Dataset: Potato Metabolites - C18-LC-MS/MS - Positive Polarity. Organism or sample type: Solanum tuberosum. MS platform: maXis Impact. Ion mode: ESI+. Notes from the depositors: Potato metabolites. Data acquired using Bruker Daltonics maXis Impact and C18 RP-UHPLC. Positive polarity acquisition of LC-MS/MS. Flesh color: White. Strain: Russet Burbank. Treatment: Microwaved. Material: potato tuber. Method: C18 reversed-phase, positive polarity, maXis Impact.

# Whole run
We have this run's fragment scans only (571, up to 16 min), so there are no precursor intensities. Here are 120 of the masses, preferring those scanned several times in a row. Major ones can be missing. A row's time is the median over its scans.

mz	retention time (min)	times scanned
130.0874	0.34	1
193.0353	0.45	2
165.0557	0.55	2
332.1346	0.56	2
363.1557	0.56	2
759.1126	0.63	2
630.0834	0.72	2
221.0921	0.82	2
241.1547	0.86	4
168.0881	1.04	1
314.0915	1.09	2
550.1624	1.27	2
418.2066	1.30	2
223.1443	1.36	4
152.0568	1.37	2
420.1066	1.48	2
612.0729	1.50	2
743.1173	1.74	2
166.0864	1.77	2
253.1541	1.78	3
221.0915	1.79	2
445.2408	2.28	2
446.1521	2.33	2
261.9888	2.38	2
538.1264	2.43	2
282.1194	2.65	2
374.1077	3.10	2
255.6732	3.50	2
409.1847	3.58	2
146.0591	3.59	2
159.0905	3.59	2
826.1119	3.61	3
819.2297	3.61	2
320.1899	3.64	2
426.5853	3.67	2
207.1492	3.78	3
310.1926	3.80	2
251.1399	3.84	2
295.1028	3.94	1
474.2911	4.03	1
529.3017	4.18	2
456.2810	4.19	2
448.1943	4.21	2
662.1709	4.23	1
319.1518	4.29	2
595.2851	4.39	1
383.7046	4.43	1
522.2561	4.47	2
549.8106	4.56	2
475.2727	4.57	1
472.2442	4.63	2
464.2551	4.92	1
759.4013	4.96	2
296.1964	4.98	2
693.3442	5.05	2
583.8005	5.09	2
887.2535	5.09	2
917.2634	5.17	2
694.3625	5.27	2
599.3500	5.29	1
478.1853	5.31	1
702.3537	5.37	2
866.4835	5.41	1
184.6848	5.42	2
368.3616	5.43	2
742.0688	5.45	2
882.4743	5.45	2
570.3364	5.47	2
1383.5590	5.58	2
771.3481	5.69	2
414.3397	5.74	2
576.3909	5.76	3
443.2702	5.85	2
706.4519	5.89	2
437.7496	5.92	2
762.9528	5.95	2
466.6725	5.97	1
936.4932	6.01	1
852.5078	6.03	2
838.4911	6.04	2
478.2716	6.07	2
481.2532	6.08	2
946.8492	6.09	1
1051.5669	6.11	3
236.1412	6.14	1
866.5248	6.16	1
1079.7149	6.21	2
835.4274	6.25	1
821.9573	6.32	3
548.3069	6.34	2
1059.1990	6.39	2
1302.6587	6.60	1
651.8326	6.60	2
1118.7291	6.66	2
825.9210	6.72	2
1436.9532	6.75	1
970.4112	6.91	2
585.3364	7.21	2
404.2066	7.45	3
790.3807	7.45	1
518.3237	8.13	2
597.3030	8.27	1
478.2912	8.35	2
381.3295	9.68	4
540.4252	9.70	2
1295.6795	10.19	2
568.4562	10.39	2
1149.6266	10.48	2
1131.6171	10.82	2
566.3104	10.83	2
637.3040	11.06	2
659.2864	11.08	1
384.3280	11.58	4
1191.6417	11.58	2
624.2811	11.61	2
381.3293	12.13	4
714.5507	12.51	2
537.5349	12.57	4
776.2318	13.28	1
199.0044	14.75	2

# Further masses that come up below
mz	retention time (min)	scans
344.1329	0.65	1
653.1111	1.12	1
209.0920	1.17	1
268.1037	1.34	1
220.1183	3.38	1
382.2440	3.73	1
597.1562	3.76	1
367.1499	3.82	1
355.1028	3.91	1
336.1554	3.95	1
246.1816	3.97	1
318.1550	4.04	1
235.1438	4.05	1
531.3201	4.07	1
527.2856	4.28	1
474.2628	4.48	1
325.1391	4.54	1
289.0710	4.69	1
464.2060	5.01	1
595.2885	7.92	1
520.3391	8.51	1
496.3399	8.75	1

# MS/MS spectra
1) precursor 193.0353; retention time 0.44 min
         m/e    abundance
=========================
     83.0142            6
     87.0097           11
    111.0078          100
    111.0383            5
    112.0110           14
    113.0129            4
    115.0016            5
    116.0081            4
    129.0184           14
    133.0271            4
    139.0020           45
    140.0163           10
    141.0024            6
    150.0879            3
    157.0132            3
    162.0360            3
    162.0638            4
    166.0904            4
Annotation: Likely Citric acid, O=C(O)CC(O)(CC(=O)O)C(=O)O (C6H8O7, [M+H]+). Likely class: Carboxylic acids and derivatives. A better scan would help confirm this.
Chance of each structure for C6H8O7 [M+H]+: Citric acid, O=C(O)CC(O)(CC(=O)O)C(=O)O: 0.80; other: 0.20
Fragment ions: 111.0078 = C5H3O3+; 115.0016 = C4H3O4+; 129.0184 = C5H5O4+

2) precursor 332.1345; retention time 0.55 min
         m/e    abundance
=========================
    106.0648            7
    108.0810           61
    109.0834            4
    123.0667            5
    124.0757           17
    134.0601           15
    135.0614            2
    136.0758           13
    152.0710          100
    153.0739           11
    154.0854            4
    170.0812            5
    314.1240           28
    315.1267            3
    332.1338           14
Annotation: Tentatively Pyridoxine + O-Hex, Cc1ncc(COC2OC(CO)C(O)C(O)C2O)c(CO)c1O or a related isomer (C14H21NO8, [M+H]+). Likely class: Pyridines and derivatives.
Chance of each structure for C14H21NO8 [M+H]+: Pyridoxine + O-Hex, Cc1ncc(COC2OC(CO)C(O)C(O)C2O)c(CO)c1O: 0.24; Cc1ncc(COCC2OC(O)C(O)C(O)C2O)c(CO)c1O: 0.06; Cc1ncc(COC2(CO)OC(CO)C(O)C2O)c(CO)c1O: 0.04; other: 0.66
Fragment ions: 106.0648 = C7H8N+; 108.0810 = C7H10N+; 124.0757 = C7H10NO+; 134.0601 = C8H8NO+; 136.0758 = C8H10NO+; 152.0710 = C8H10NO2+; 170.0812 = C8H12NO3+; 314.1240 = C14H20NO7+; 332.1338 = C14H22NO8+ precursor

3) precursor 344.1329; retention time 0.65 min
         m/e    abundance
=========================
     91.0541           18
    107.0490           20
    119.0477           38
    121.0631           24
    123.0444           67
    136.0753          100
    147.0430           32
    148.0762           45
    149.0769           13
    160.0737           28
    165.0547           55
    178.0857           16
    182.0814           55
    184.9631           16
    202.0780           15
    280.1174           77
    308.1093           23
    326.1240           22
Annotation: [M+H]+ of C15H21NO8; probably N-Fructosyl tyrosine, O=C(O)C(Cc1ccc(O)cc1)NCC1(O)OC(CO)C(O)C1O or a near isomer. Likely class: Carboxylic acids and derivatives.
Chance of each structure for C15H21NO8 [M+H]+: N-(1-deoxy-fructopyranos-1-yl)-tyrosine betaine, O=C(O)C(Cc1ccc(O)cc1)NCC1(O)OCC(O)C(O)C1O: 0.16; N-Fructosyl tyrosine, O=C(O)C(Cc1ccc(O)cc1)NCC1(O)OC(CO)C(O)C1O: 0.16; O=C(O)C(Cc1ccc(O)cc1)NCC(=O)C(O)C(O)C(O)CO: 0.04; other: 0.64
Fragment ions: 91.0541 = C7H7+; 107.0490 = C7H7O+; 123.0444 = C7H7O2+; 136.0753 = C8H10NO+; 147.0430 = C9H7O2+; 148.0762 = C9H10NO+; 165.0547 = C9H9O3+; 178.0857 = C10H12NO2+; 182.0814 = C9H12NO3+; 280.1174 = C14H18NO5+; 326.1240 = C15H20NO7+

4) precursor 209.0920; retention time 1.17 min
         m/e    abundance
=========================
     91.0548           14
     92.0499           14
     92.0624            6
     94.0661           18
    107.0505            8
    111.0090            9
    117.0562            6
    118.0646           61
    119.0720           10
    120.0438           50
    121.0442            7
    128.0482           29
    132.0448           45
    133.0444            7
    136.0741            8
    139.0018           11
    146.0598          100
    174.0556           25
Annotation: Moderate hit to Kynurenine, Nc1ccccc1C(=O)CC(N)C(=O)O; C10H12N2O3 as [M+H]+. The formula is firmer than the structure. Compound class: Organic oxygen compounds > Organooxygen compounds.
Fragment ions: 91.0548 = C7H7+; 92.0499 = C6H6N+; 94.0661 = C6H8N+; 118.0646 = C8H8N+; 119.0720 = C8H9N+•; 120.0438 = C7H6NO+; 132.0448 = C8H6NO+; 146.0598 = C9H8NO+; 174.0556 = C10H8NO2+

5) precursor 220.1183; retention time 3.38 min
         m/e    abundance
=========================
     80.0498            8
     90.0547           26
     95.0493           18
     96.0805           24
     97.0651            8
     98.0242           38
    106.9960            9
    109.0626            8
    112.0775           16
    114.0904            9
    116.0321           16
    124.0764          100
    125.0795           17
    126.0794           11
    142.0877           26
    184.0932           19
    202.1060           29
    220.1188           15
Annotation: Likely pantothenic acid, CC(C)(CO)C(O)C(=O)NCCC(=O)O (C9H17NO5, [M+H]+). Likely class: Organooxygen compounds.
Chance of each structure for C9H17NO5 [M+H]+: pantothenic acid, CC(C)(CO)C(O)C(=O)NCCC(=O)O: 0.88; other: 0.12
Fragment ions: 80.0498 = C5H6N+; 90.0547 = C3H8NO2+; 95.0493 = C6H7O+; 96.0805 = C6H10N+; 97.0651 = C6H9O+; 98.0242 = C4H4NO2+; 114.0904 = C6H12NO+; 124.0764 = C7H10NO+; 202.1060 = C9H16NO4+; 220.1188 = C9H18NO5+ precursor

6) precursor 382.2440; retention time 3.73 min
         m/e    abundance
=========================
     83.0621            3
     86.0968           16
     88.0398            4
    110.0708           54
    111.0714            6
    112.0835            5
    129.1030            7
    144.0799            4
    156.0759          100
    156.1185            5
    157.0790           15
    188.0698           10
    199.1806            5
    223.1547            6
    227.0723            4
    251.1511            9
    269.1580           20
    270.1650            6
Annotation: Tentatively CCC(C)C(NC(=O)C(N)CC(C)C)C(=O)NC(Cc1cnc[nH]1)C(=O)O or a related isomer (C18H31N5O4, [M+H]+). Likely class: Polypeptides.
Fragment ions: 86.0968 = C5H12N+; 110.0708 = C5H8N3+; 144.0799 = C10H10N+; 156.0759 = C6H10N3O2+; 188.0698 = C11H10NO2+; 199.1806 = C11H23N2O+; 223.1547 = C11H19N4O+; 251.1511 = C12H19N4O2+

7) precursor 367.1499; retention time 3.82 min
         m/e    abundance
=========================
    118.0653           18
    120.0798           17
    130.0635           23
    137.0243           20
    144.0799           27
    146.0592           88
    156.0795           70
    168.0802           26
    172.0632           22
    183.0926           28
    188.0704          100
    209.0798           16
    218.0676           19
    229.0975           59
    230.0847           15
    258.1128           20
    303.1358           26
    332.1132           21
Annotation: Formula C17H22N2O7, ion [M+H]+. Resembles 1-beta-D-Glucopyranosyl-L-tryptophan (NC(Cc1cn(C2OC(CO)C(O)C(O)C2O)c2ccccc12)C(=O)O) but not peak for peak; possibly an isomer. Belongs to Nucleosides, nucleotides, and analogues / Nucleoside and nucleotide analogues.
Fragment ions: 118.0653 = C8H8N+; 144.0799 = C10H10N+; 146.0592 = C9H8NO+; 168.0802 = C12H10N+; 172.0632 = C10H8N2O+•; 183.0926 = C12H11N2+; 188.0704 = C11H10NO2+; 218.0676 = C8H12NO6+; 229.0975 = C13H13N2O2+; 230.0847 = C16H10N2+•; 258.1128 = C15H16NO3+; 303.1358 = C16H19N2O4+; 332.1132 = C17H18NO6+

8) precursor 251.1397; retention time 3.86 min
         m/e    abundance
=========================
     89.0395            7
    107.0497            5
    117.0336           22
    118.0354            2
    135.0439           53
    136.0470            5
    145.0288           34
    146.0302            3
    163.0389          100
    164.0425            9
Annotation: Likely Caffeoyl putrescin, NCCCCNC(=O)C=Cc1ccc(O)c(O)c1 (C13H18N2O3, [M+H]+). Likely class: Cinnamic acids and derivatives.
Chance of each structure for C13H18N2O3 [M+H]+: Caffeoyl putrescin, NCCCCNC(=O)C=Cc1ccc(O)c(O)c1: 0.88; other: 0.12
Fragment ions: 89.0395 = C7H5+; 107.0497 = C7H7O+; 117.0336 = C8H5O+; 135.0439 = C8H7O2+; 163.0389 = C9H7O3+ caffeoyl acylium

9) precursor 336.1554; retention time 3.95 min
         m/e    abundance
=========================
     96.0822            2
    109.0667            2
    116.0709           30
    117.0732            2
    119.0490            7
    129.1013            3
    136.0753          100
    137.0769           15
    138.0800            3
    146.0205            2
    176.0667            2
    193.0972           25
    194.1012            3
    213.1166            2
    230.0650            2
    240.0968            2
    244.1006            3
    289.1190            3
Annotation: Tentatively Gly-Tyr-Pro, NCC(=O)NC(Cc1ccc(O)cc1)C(=O)N1CCCC1C(=O)O or a related isomer (C16H21N3O5, [M+H]+). Likely class: Carboxylic acids and derivatives.
Chance of each structure for C16H21N3O5 [M+H]+: Gly-Tyr-Pro, NCC(=O)NC(Cc1ccc(O)cc1)C(=O)N1CCCC1C(=O)O: 0.43; Tyr-Gly-Pro, NC(Cc1ccc(O)cc1)C(=O)NCC(=O)N1CCCC1C(=O)O: 0.05; other: 0.52
Fragment ions: 116.0709 = C5H10NO2+; 119.0490 = C8H7O+; 136.0753 = C8H10NO+; 193.0972 = C10H13N2O2+

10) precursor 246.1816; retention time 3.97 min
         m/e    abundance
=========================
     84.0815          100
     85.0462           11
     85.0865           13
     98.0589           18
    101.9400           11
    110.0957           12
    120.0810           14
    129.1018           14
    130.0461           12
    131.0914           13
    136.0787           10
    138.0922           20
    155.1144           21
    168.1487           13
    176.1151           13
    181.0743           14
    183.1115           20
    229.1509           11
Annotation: Tentatively Lysylvaline, CC(C)C(NC(=O)C(N)CCCCN)C(=O)O or a related isomer (C11H23N3O3, [M+H]+). A better scan would help confirm this.
Chance of each structure for C11H23N3O3 [M+H]+: Lysylvaline, CC(C)C(NC(=O)C(N)CCCCN)C(=O)O: 0.28; Valyllysine, CC(C)C(N)C(=O)NC(CCCCN)C(=O)O: 0.12; other: 0.60
Fragment ions: 84.0815 = C5H10N+; 98.0589 = C5H8NO+; 110.0957 = C7H12N+; 138.0922 = C8H12NO+; 168.1487 = C9H18N3+; 183.1115 = C9H15N2O2+

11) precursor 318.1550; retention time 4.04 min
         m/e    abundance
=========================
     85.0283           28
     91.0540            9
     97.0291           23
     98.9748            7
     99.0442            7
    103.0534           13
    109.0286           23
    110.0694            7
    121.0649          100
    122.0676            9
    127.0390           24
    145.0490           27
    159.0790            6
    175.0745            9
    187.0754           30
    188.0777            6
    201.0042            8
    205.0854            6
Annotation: [M+NH4]+ of C14H20O7. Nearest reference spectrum Salidroside, OCC1OC(OCCc2ccc(O)cc2)C(O)C(O)C1O; the fit is partial, so an isomer is as likely. The spectrum does not separate it from 2-[4-(2-hydroxyethyl)phenoxy]-6-(hydroxymethyl)oxane-3,4,5-triol (OCCc1ccc(OC2OC(CO)C(O)C(O)C2O)cc1). Compound class: Organic oxygen compounds / Organooxygen compounds.
Fragment ions: 85.0283 = C4H5O2+; 97.0291 = C5H5O2+; 99.0442 = C5H7O2+; 109.0286 = C6H5O2+; 121.0649 = C8H9O+; 127.0390 = C6H7O3+; 145.0490 = C6H9O4+; 175.0745 = C11H11O2+; 187.0754 = C12H11O2+; 205.0854 = C12H13O3+

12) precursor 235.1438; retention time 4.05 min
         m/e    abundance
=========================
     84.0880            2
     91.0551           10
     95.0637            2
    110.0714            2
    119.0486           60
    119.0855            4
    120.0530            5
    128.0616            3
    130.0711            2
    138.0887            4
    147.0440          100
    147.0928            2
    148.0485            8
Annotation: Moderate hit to Coumaroyl putrescin, c1cc(C=CC(=O)NCCCCN)ccc1O; C13H18N2O2 as [M+H]+. The formula is firmer than the structure. Class: Phenylpropanoids and polyketides / Cinnamic acids and derivatives.
Fragment ions: 91.0551 = C7H7+; 119.0486 = C8H7O+; 147.0440 = C9H7O2+; 147.0928 = C9H11N2+

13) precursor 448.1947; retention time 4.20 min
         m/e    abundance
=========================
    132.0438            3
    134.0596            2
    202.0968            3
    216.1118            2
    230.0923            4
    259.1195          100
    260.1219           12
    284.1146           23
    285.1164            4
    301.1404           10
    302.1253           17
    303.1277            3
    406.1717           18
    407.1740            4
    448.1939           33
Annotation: [M+H]+ of C19H25N7O6; best candidate, uncertain: NC1=NC2NCC(CNc3ccc(C(=O)NC(CCC(=O)O)C(=O)O)cc3)NC2C(=O)N1. Likely class: Carboxylic acids and derivatives.
Chance of each structure for C19H25N7O6 [M+H]+: NC1=NC2NCC(CNc3ccc(C(=O)NC(CCC(=O)O)C(=O)O)cc3)NC2C(=O)N1: 0.59; other: 0.41
Fragment ions: 230.0923 = C12H12N3O2+; 302.1253 = C14H16N5O3+; 406.1717 = C18H24N5O6+; 448.1939 = C19H26N7O6+ precursor

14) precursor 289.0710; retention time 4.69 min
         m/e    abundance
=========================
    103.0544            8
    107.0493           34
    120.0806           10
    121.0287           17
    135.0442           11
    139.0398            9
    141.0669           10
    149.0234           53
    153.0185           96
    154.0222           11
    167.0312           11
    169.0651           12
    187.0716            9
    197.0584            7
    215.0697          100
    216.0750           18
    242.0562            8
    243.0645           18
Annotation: [M+H]+ of C15H12O6. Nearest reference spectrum Dihydrokaempferol, O=C1c2c(O)cc(O)cc2OC(c2ccc(O)cc2)C1O; the fit is partial, so an isomer is as likely. Compound class: Flavonoids.
Fragment ions: 107.0493 = C7H7O+; 121.0287 = C7H5O2+; 135.0442 = C8H7O2+; 139.0398 = C7H7O3+; 149.0234 = C8H5O3+; 153.0185 = C7H5O4+; 169.0651 = C12H9O+; 197.0584 = C13H9O2+; 215.0697 = C13H11O3+; 243.0645 = C14H11O4+

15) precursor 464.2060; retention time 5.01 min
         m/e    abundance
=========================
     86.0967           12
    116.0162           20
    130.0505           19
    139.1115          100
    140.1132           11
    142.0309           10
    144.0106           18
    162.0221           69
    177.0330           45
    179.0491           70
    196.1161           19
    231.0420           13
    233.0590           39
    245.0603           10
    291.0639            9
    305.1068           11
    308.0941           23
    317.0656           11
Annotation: [M+H]+ of C19H33N3O8S; probably 4-hydroxynonenal glutathione, CCCCCC(O)C(CC=O)SCC(NC(=O)CCC(N)C(=O)O)C(=O)NCC(=O)O or a near isomer. Likely class: Carboxylic acids and derivatives.
Fragment ions: 86.0967 = C5H12N+; 116.0162 = C4H6NOS+; 130.0505 = C5H8NO3+; 139.1115 = C9H15O+; 144.0106 = C5H6NO2S+; 162.0221 = C5H8NO3S+; 196.1161 = C11H18NS+; 291.0639 = C10H15N2O6S+; 305.1068 = C13H21O6S+; 317.0656 = C11H15N3O6S+•

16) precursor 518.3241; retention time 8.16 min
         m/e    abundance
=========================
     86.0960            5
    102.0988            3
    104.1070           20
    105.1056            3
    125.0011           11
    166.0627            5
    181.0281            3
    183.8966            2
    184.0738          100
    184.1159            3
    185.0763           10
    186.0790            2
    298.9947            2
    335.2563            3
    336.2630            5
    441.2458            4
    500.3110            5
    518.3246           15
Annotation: Level 3: LPC 18:3 | C26H48NO7P | [M+H]+. Double-bond position and branching are not determined.
Fragment ions: 86.0960 = C5H12N+; 104.1070 = C5H14NO+; 125.0011 = C2H6O4P+; 166.0627 = C5H13NO3P+; 184.0738 = C5H15NO4P+; 500.3110 = C26H47NO6P+; 518.3246 = C26H49NO7P+ precursor

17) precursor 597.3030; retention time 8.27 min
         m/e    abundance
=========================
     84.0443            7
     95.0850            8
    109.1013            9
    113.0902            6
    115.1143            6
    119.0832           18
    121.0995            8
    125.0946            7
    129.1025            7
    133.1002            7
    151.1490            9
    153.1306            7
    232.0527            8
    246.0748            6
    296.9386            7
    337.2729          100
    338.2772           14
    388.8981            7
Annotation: Probably LPI 18:2, C27H49O12P, as [M+H]+.
Fragment ions: 95.0850 = C7H11+; 109.1013 = C8H13+; 133.1002 = C10H13+; 151.1490 = C11H19+; 337.2729 = C21H37O3+

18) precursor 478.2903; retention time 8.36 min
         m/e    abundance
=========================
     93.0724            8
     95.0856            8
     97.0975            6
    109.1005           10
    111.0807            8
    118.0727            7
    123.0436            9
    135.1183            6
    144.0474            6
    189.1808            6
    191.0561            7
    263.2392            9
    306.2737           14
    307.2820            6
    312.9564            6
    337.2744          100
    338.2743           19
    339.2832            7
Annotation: Level 3: LPE 18:2 | C23H44NO7P | [M+H]+.
Fragment ions: 95.0856 = C7H11+; 109.1005 = C8H13+; 111.0807 = C7H11O+; 123.0436 = C7H7O2+; 263.2392 = C18H31O+; 337.2744 = C21H37O3+

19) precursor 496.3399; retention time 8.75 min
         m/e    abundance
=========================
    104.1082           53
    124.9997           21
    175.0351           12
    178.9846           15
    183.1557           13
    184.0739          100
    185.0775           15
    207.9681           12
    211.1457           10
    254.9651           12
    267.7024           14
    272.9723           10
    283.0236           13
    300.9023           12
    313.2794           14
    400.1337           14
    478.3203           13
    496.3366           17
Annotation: Level 3: LPC 16:0 | C24H50NO7P | [M+H]+. The spectrum gives chain length, not branching or attachment site.
Fragment ions: 104.1082 = C5H14NO+; 124.9997 = C2H6O4P+; 184.0739 = C5H15NO4P+; 211.1457 = C9H24O3P+; 496.3366 = C24H51NO7P+ precursor

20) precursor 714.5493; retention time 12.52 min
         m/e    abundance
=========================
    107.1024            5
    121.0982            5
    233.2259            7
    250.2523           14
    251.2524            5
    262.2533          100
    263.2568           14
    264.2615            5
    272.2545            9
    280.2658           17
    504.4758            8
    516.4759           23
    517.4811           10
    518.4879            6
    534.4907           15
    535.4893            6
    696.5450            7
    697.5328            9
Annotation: Tentatively the lipid HexCer 34:2;O3 (C40H75NO9, [M+H]+).
Fragment ions: 233.2259 = C17H29+; 250.2523 = C17H32N+; 262.2533 = C18H32N+; 280.2658 = C18H34NO+; 504.4758 = C33H62NO2+; 516.4759 = C34H62NO2+; 534.4907 = C34H64NO3+; 535.4893 = C38H63O+; 696.5450 = C40H74NO8+

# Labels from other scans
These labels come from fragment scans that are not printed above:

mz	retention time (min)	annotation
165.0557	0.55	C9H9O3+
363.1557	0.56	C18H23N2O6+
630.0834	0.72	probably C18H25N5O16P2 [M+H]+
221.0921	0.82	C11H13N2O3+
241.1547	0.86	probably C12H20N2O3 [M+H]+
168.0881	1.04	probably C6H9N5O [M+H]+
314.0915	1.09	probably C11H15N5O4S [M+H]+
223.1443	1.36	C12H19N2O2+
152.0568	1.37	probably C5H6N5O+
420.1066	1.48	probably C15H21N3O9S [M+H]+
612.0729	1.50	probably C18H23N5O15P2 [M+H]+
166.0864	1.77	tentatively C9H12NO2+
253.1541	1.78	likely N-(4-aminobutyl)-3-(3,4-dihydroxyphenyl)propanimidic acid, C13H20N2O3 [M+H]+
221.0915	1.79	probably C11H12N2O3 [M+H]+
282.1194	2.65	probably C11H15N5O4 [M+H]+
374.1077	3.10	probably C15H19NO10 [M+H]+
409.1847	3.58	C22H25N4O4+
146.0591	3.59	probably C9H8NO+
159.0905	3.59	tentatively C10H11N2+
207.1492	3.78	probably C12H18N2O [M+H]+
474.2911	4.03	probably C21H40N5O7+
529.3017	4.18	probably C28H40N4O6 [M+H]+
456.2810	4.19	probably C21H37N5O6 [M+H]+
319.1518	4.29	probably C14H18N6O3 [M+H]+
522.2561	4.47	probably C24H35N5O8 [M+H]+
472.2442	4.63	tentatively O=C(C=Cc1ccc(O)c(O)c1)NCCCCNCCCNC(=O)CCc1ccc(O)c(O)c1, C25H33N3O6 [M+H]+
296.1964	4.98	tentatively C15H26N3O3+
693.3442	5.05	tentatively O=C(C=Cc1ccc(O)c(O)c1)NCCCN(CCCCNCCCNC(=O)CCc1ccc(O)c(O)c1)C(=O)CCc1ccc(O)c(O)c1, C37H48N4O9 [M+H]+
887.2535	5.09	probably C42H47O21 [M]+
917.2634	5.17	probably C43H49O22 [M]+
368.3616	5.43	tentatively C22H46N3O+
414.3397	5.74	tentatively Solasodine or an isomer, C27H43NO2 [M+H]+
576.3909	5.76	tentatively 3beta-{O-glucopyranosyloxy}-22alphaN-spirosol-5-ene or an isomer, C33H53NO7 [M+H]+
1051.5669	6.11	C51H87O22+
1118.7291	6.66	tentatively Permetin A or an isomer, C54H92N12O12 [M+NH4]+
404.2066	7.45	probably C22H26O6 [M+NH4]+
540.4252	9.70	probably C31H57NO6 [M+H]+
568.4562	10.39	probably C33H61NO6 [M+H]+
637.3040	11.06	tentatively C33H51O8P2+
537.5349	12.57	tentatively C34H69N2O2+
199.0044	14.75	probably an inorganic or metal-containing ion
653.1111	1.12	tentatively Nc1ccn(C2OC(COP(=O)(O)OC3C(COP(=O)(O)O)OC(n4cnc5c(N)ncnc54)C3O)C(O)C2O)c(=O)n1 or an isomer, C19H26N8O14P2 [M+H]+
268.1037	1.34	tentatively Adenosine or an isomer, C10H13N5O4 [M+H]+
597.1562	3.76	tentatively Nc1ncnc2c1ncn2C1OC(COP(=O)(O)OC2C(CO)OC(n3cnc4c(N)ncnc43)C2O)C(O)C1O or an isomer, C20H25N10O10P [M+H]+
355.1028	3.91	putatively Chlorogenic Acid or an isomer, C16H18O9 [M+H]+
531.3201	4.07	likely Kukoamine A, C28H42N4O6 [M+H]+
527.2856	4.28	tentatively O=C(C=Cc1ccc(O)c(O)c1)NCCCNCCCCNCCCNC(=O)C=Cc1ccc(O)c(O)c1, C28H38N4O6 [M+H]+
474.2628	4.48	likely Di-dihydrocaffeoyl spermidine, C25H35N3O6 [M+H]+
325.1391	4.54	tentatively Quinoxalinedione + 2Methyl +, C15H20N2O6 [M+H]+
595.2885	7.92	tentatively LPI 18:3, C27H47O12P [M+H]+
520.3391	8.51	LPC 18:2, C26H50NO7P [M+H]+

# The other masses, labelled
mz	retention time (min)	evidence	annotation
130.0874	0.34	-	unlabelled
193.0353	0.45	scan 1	likely Citric acid, C6H8O7 [M+H]+
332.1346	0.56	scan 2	tentatively Pyridoxine + O-Hex or an isomer, C14H21NO8 [M+H]+
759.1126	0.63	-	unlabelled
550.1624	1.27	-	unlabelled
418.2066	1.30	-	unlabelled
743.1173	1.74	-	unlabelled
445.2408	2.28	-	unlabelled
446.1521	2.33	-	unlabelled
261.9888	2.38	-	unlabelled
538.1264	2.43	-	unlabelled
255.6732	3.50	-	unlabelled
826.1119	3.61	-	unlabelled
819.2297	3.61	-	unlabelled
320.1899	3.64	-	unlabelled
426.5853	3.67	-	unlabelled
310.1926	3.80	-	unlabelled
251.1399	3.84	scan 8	likely Caffeoyl putrescin, C13H18N2O3 [M+H]+
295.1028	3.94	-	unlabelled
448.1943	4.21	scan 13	tentatively NC1=NC2NCC(CNc3ccc(C(=O)NC(CCC(=O)O)C(=O)O)cc3)NC2C(=O)N1, C19H25N7O6 [M+H]+
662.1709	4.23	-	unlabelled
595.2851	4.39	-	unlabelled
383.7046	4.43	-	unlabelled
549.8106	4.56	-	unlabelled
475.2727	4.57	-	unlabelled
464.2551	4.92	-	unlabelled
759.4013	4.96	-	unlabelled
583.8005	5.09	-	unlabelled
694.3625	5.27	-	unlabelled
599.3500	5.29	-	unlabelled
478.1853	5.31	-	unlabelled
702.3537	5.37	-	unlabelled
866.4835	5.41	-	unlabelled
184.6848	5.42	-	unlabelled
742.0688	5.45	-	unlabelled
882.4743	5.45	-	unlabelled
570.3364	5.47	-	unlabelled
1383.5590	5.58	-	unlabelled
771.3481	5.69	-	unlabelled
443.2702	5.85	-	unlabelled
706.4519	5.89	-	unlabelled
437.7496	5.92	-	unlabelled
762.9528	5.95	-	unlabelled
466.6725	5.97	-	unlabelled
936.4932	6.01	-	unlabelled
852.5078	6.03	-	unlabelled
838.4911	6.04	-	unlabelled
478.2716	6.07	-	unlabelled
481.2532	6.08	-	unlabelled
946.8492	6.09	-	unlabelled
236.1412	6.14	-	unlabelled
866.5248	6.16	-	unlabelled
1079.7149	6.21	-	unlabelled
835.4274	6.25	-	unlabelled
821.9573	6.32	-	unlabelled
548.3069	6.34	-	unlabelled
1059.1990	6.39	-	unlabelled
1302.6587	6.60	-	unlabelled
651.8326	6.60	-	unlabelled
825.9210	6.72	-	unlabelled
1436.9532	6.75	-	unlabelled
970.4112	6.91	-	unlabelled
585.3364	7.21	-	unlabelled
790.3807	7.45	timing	probably [2M+NH4]+ of the molecule that gives 404.2066 (C22H26O6)
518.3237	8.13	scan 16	LPC 18:3, C26H48NO7P [M+H]+
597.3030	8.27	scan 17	likely LPI 18:2, C27H49O12P [M+H]+
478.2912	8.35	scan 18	LPE 18:2, C23H44NO7P [M+H]+
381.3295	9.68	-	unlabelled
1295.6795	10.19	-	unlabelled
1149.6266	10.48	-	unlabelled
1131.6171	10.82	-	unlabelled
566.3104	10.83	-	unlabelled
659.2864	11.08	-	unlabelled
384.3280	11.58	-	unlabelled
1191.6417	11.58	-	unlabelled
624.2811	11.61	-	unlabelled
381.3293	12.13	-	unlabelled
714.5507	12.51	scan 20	tentatively HexCer 34:2;O3, C40H75NO9 [M+H]+
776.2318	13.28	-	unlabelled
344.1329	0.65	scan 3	likely N-Fructosyl tyrosine or an isomer, C15H21NO8 [M+H]+
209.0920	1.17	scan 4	tentatively Kynurenine or an isomer, C10H12N2O3 [M+H]+
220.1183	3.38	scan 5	likely pantothenic acid, C9H17NO5 [M+H]+
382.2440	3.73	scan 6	tentatively CCC(C)C(NC(=O)C(N)CC(C)C)C(=O)NC(Cc1cnc[nH]1)C(=O)O or an isomer, C18H31N5O4 [M+H]+
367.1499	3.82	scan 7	tentatively 1-beta-D-Glucopyranosyl-L-tryptophan or an isomer, C17H22N2O7 [M+H]+
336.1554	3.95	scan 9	tentatively Gly-Tyr-Pro or an isomer, C16H21N3O5 [M+H]+
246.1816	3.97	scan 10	tentatively Lysylvaline or an isomer, C11H23N3O3 [M+H]+
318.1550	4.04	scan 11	tentatively Salidroside or an isomer, C14H20O7 [M+NH4]+
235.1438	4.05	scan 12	tentatively Coumaroyl putrescin or an isomer, C13H18N2O2 [M+H]+
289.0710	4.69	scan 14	tentatively Dihydrokaempferol or an isomer, C15H12O6 [M+H]+
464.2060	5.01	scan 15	likely 4-hydroxynonenal glutathione or an isomer, C19H33N3O8S [M+H]+
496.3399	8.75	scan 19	LPC 16:0, C24H50NO7P [M+H]+

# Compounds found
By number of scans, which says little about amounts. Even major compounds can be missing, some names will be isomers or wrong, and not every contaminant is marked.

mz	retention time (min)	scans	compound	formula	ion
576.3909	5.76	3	tentatively 3beta-{O-glucopyranosyloxy}-22alphaN-spirosol-5-ene or an isomer	C33H53NO7	[M+H]+
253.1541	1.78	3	likely N-(4-aminobutyl)-3-(3,4-dihydroxyphenyl)propanimidic acid	C13H20N2O3	[M+H]+
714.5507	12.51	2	tentatively HexCer 34:2;O3	C40H75NO9	[M+H]+
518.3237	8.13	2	LPC 18:3	C26H48NO7P	[M+H]+
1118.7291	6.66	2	tentatively Permetin A or an isomer	C54H92N12O12	[M+NH4]+
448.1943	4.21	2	tentatively NC1=NC2NCC(CNc3ccc(C(=O)NC(CCC(=O)O)C(=O)O)cc3)NC2C(=O)N1	C19H25N7O6	[M+H]+
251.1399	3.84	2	likely Caffeoyl putrescin	C13H18N2O3	[M+H]+
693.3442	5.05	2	tentatively O=C(C=Cc1ccc(O)c(O)c1)NCCCN(CCCCNCCCNC(=O)CCc1ccc(O)c(O)c1)C(=O)CCc1ccc(O)c(O)c1	C37H48N4O9	[M+H]+
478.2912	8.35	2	LPE 18:2	C23H44NO7P	[M+H]+
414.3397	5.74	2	tentatively Solasodine or an isomer	C27H43NO2	[M+H]+
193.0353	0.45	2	likely Citric acid	C6H8O7	[M+H]+
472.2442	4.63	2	tentatively O=C(C=Cc1ccc(O)c(O)c1)NCCCCNCCCNC(=O)CCc1ccc(O)c(O)c1	C25H33N3O6	[M+H]+
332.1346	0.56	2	tentatively Pyridoxine + O-Hex or an isomer	C14H21NO8	[M+H]+
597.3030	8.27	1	likely LPI 18:2	C27H49O12P	[M+H]+
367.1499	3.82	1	tentatively 1-beta-D-Glucopyranosyl-L-tryptophan or an isomer	C17H22N2O7	[M+H]+
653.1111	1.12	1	tentatively Nc1ccn(C2OC(COP(=O)(O)OC3C(COP(=O)(O)O)OC(n4cnc5c(N)ncnc54)C3O)C(O)C2O)c(=O)n1 or an isomer	C19H26N8O14P2	[M+H]+
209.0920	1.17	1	tentatively Kynurenine or an isomer	C10H12N2O3	[M+H]+
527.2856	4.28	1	tentatively O=C(C=Cc1ccc(O)c(O)c1)NCCCNCCCCNCCCNC(=O)C=Cc1ccc(O)c(O)c1	C28H38N4O6	[M+H]+
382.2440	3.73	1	tentatively CCC(C)C(NC(=O)C(N)CC(C)C)C(=O)NC(Cc1cnc[nH]1)C(=O)O or an isomer	C18H31N5O4	[M+H]+
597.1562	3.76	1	tentatively Nc1ncnc2c1ncn2C1OC(COP(=O)(O)OC2C(CO)OC(n3cnc4c(N)ncnc43)C2O)C(O)C1O or an isomer	C20H25N10O10P	[M+H]+
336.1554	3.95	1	tentatively Gly-Tyr-Pro or an isomer	C16H21N3O5	[M+H]+
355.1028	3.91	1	putatively Chlorogenic Acid or an isomer	C16H18O9	[M+H]+
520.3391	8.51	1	LPC 18:2	C26H50NO7P	[M+H]+
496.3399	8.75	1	LPC 16:0	C24H50NO7P	[M+H]+
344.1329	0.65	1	likely N-Fructosyl tyrosine or an isomer	C15H21NO8	[M+H]+
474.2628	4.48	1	likely Di-dihydrocaffeoyl spermidine	C25H35N3O6	[M+H]+
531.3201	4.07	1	likely Kukoamine A	C28H42N4O6	[M+H]+
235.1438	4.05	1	tentatively Coumaroyl putrescin or an isomer	C13H18N2O2	[M+H]+
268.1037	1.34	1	tentatively Adenosine or an isomer	C10H13N5O4	[M+H]+
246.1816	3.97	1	tentatively Lysylvaline or an isomer	C11H23N3O3	[M+H]+
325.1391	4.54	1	tentatively Quinoxalinedione + 2Methyl +	C15H20N2O6	[M+H]+
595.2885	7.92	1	tentatively LPI 18:3	C27H47O12P	[M+H]+
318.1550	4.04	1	tentatively Salidroside or an isomer	C14H20O7	[M+NH4]+
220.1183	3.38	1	likely pantothenic acid	C9H17NO5	[M+H]+
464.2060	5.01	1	likely 4-hydroxynonenal glutathione or an isomer	C19H33N3O8S	[M+H]+
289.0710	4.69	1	tentatively Dihydrokaempferol or an isomer	C15H12O6	[M+H]+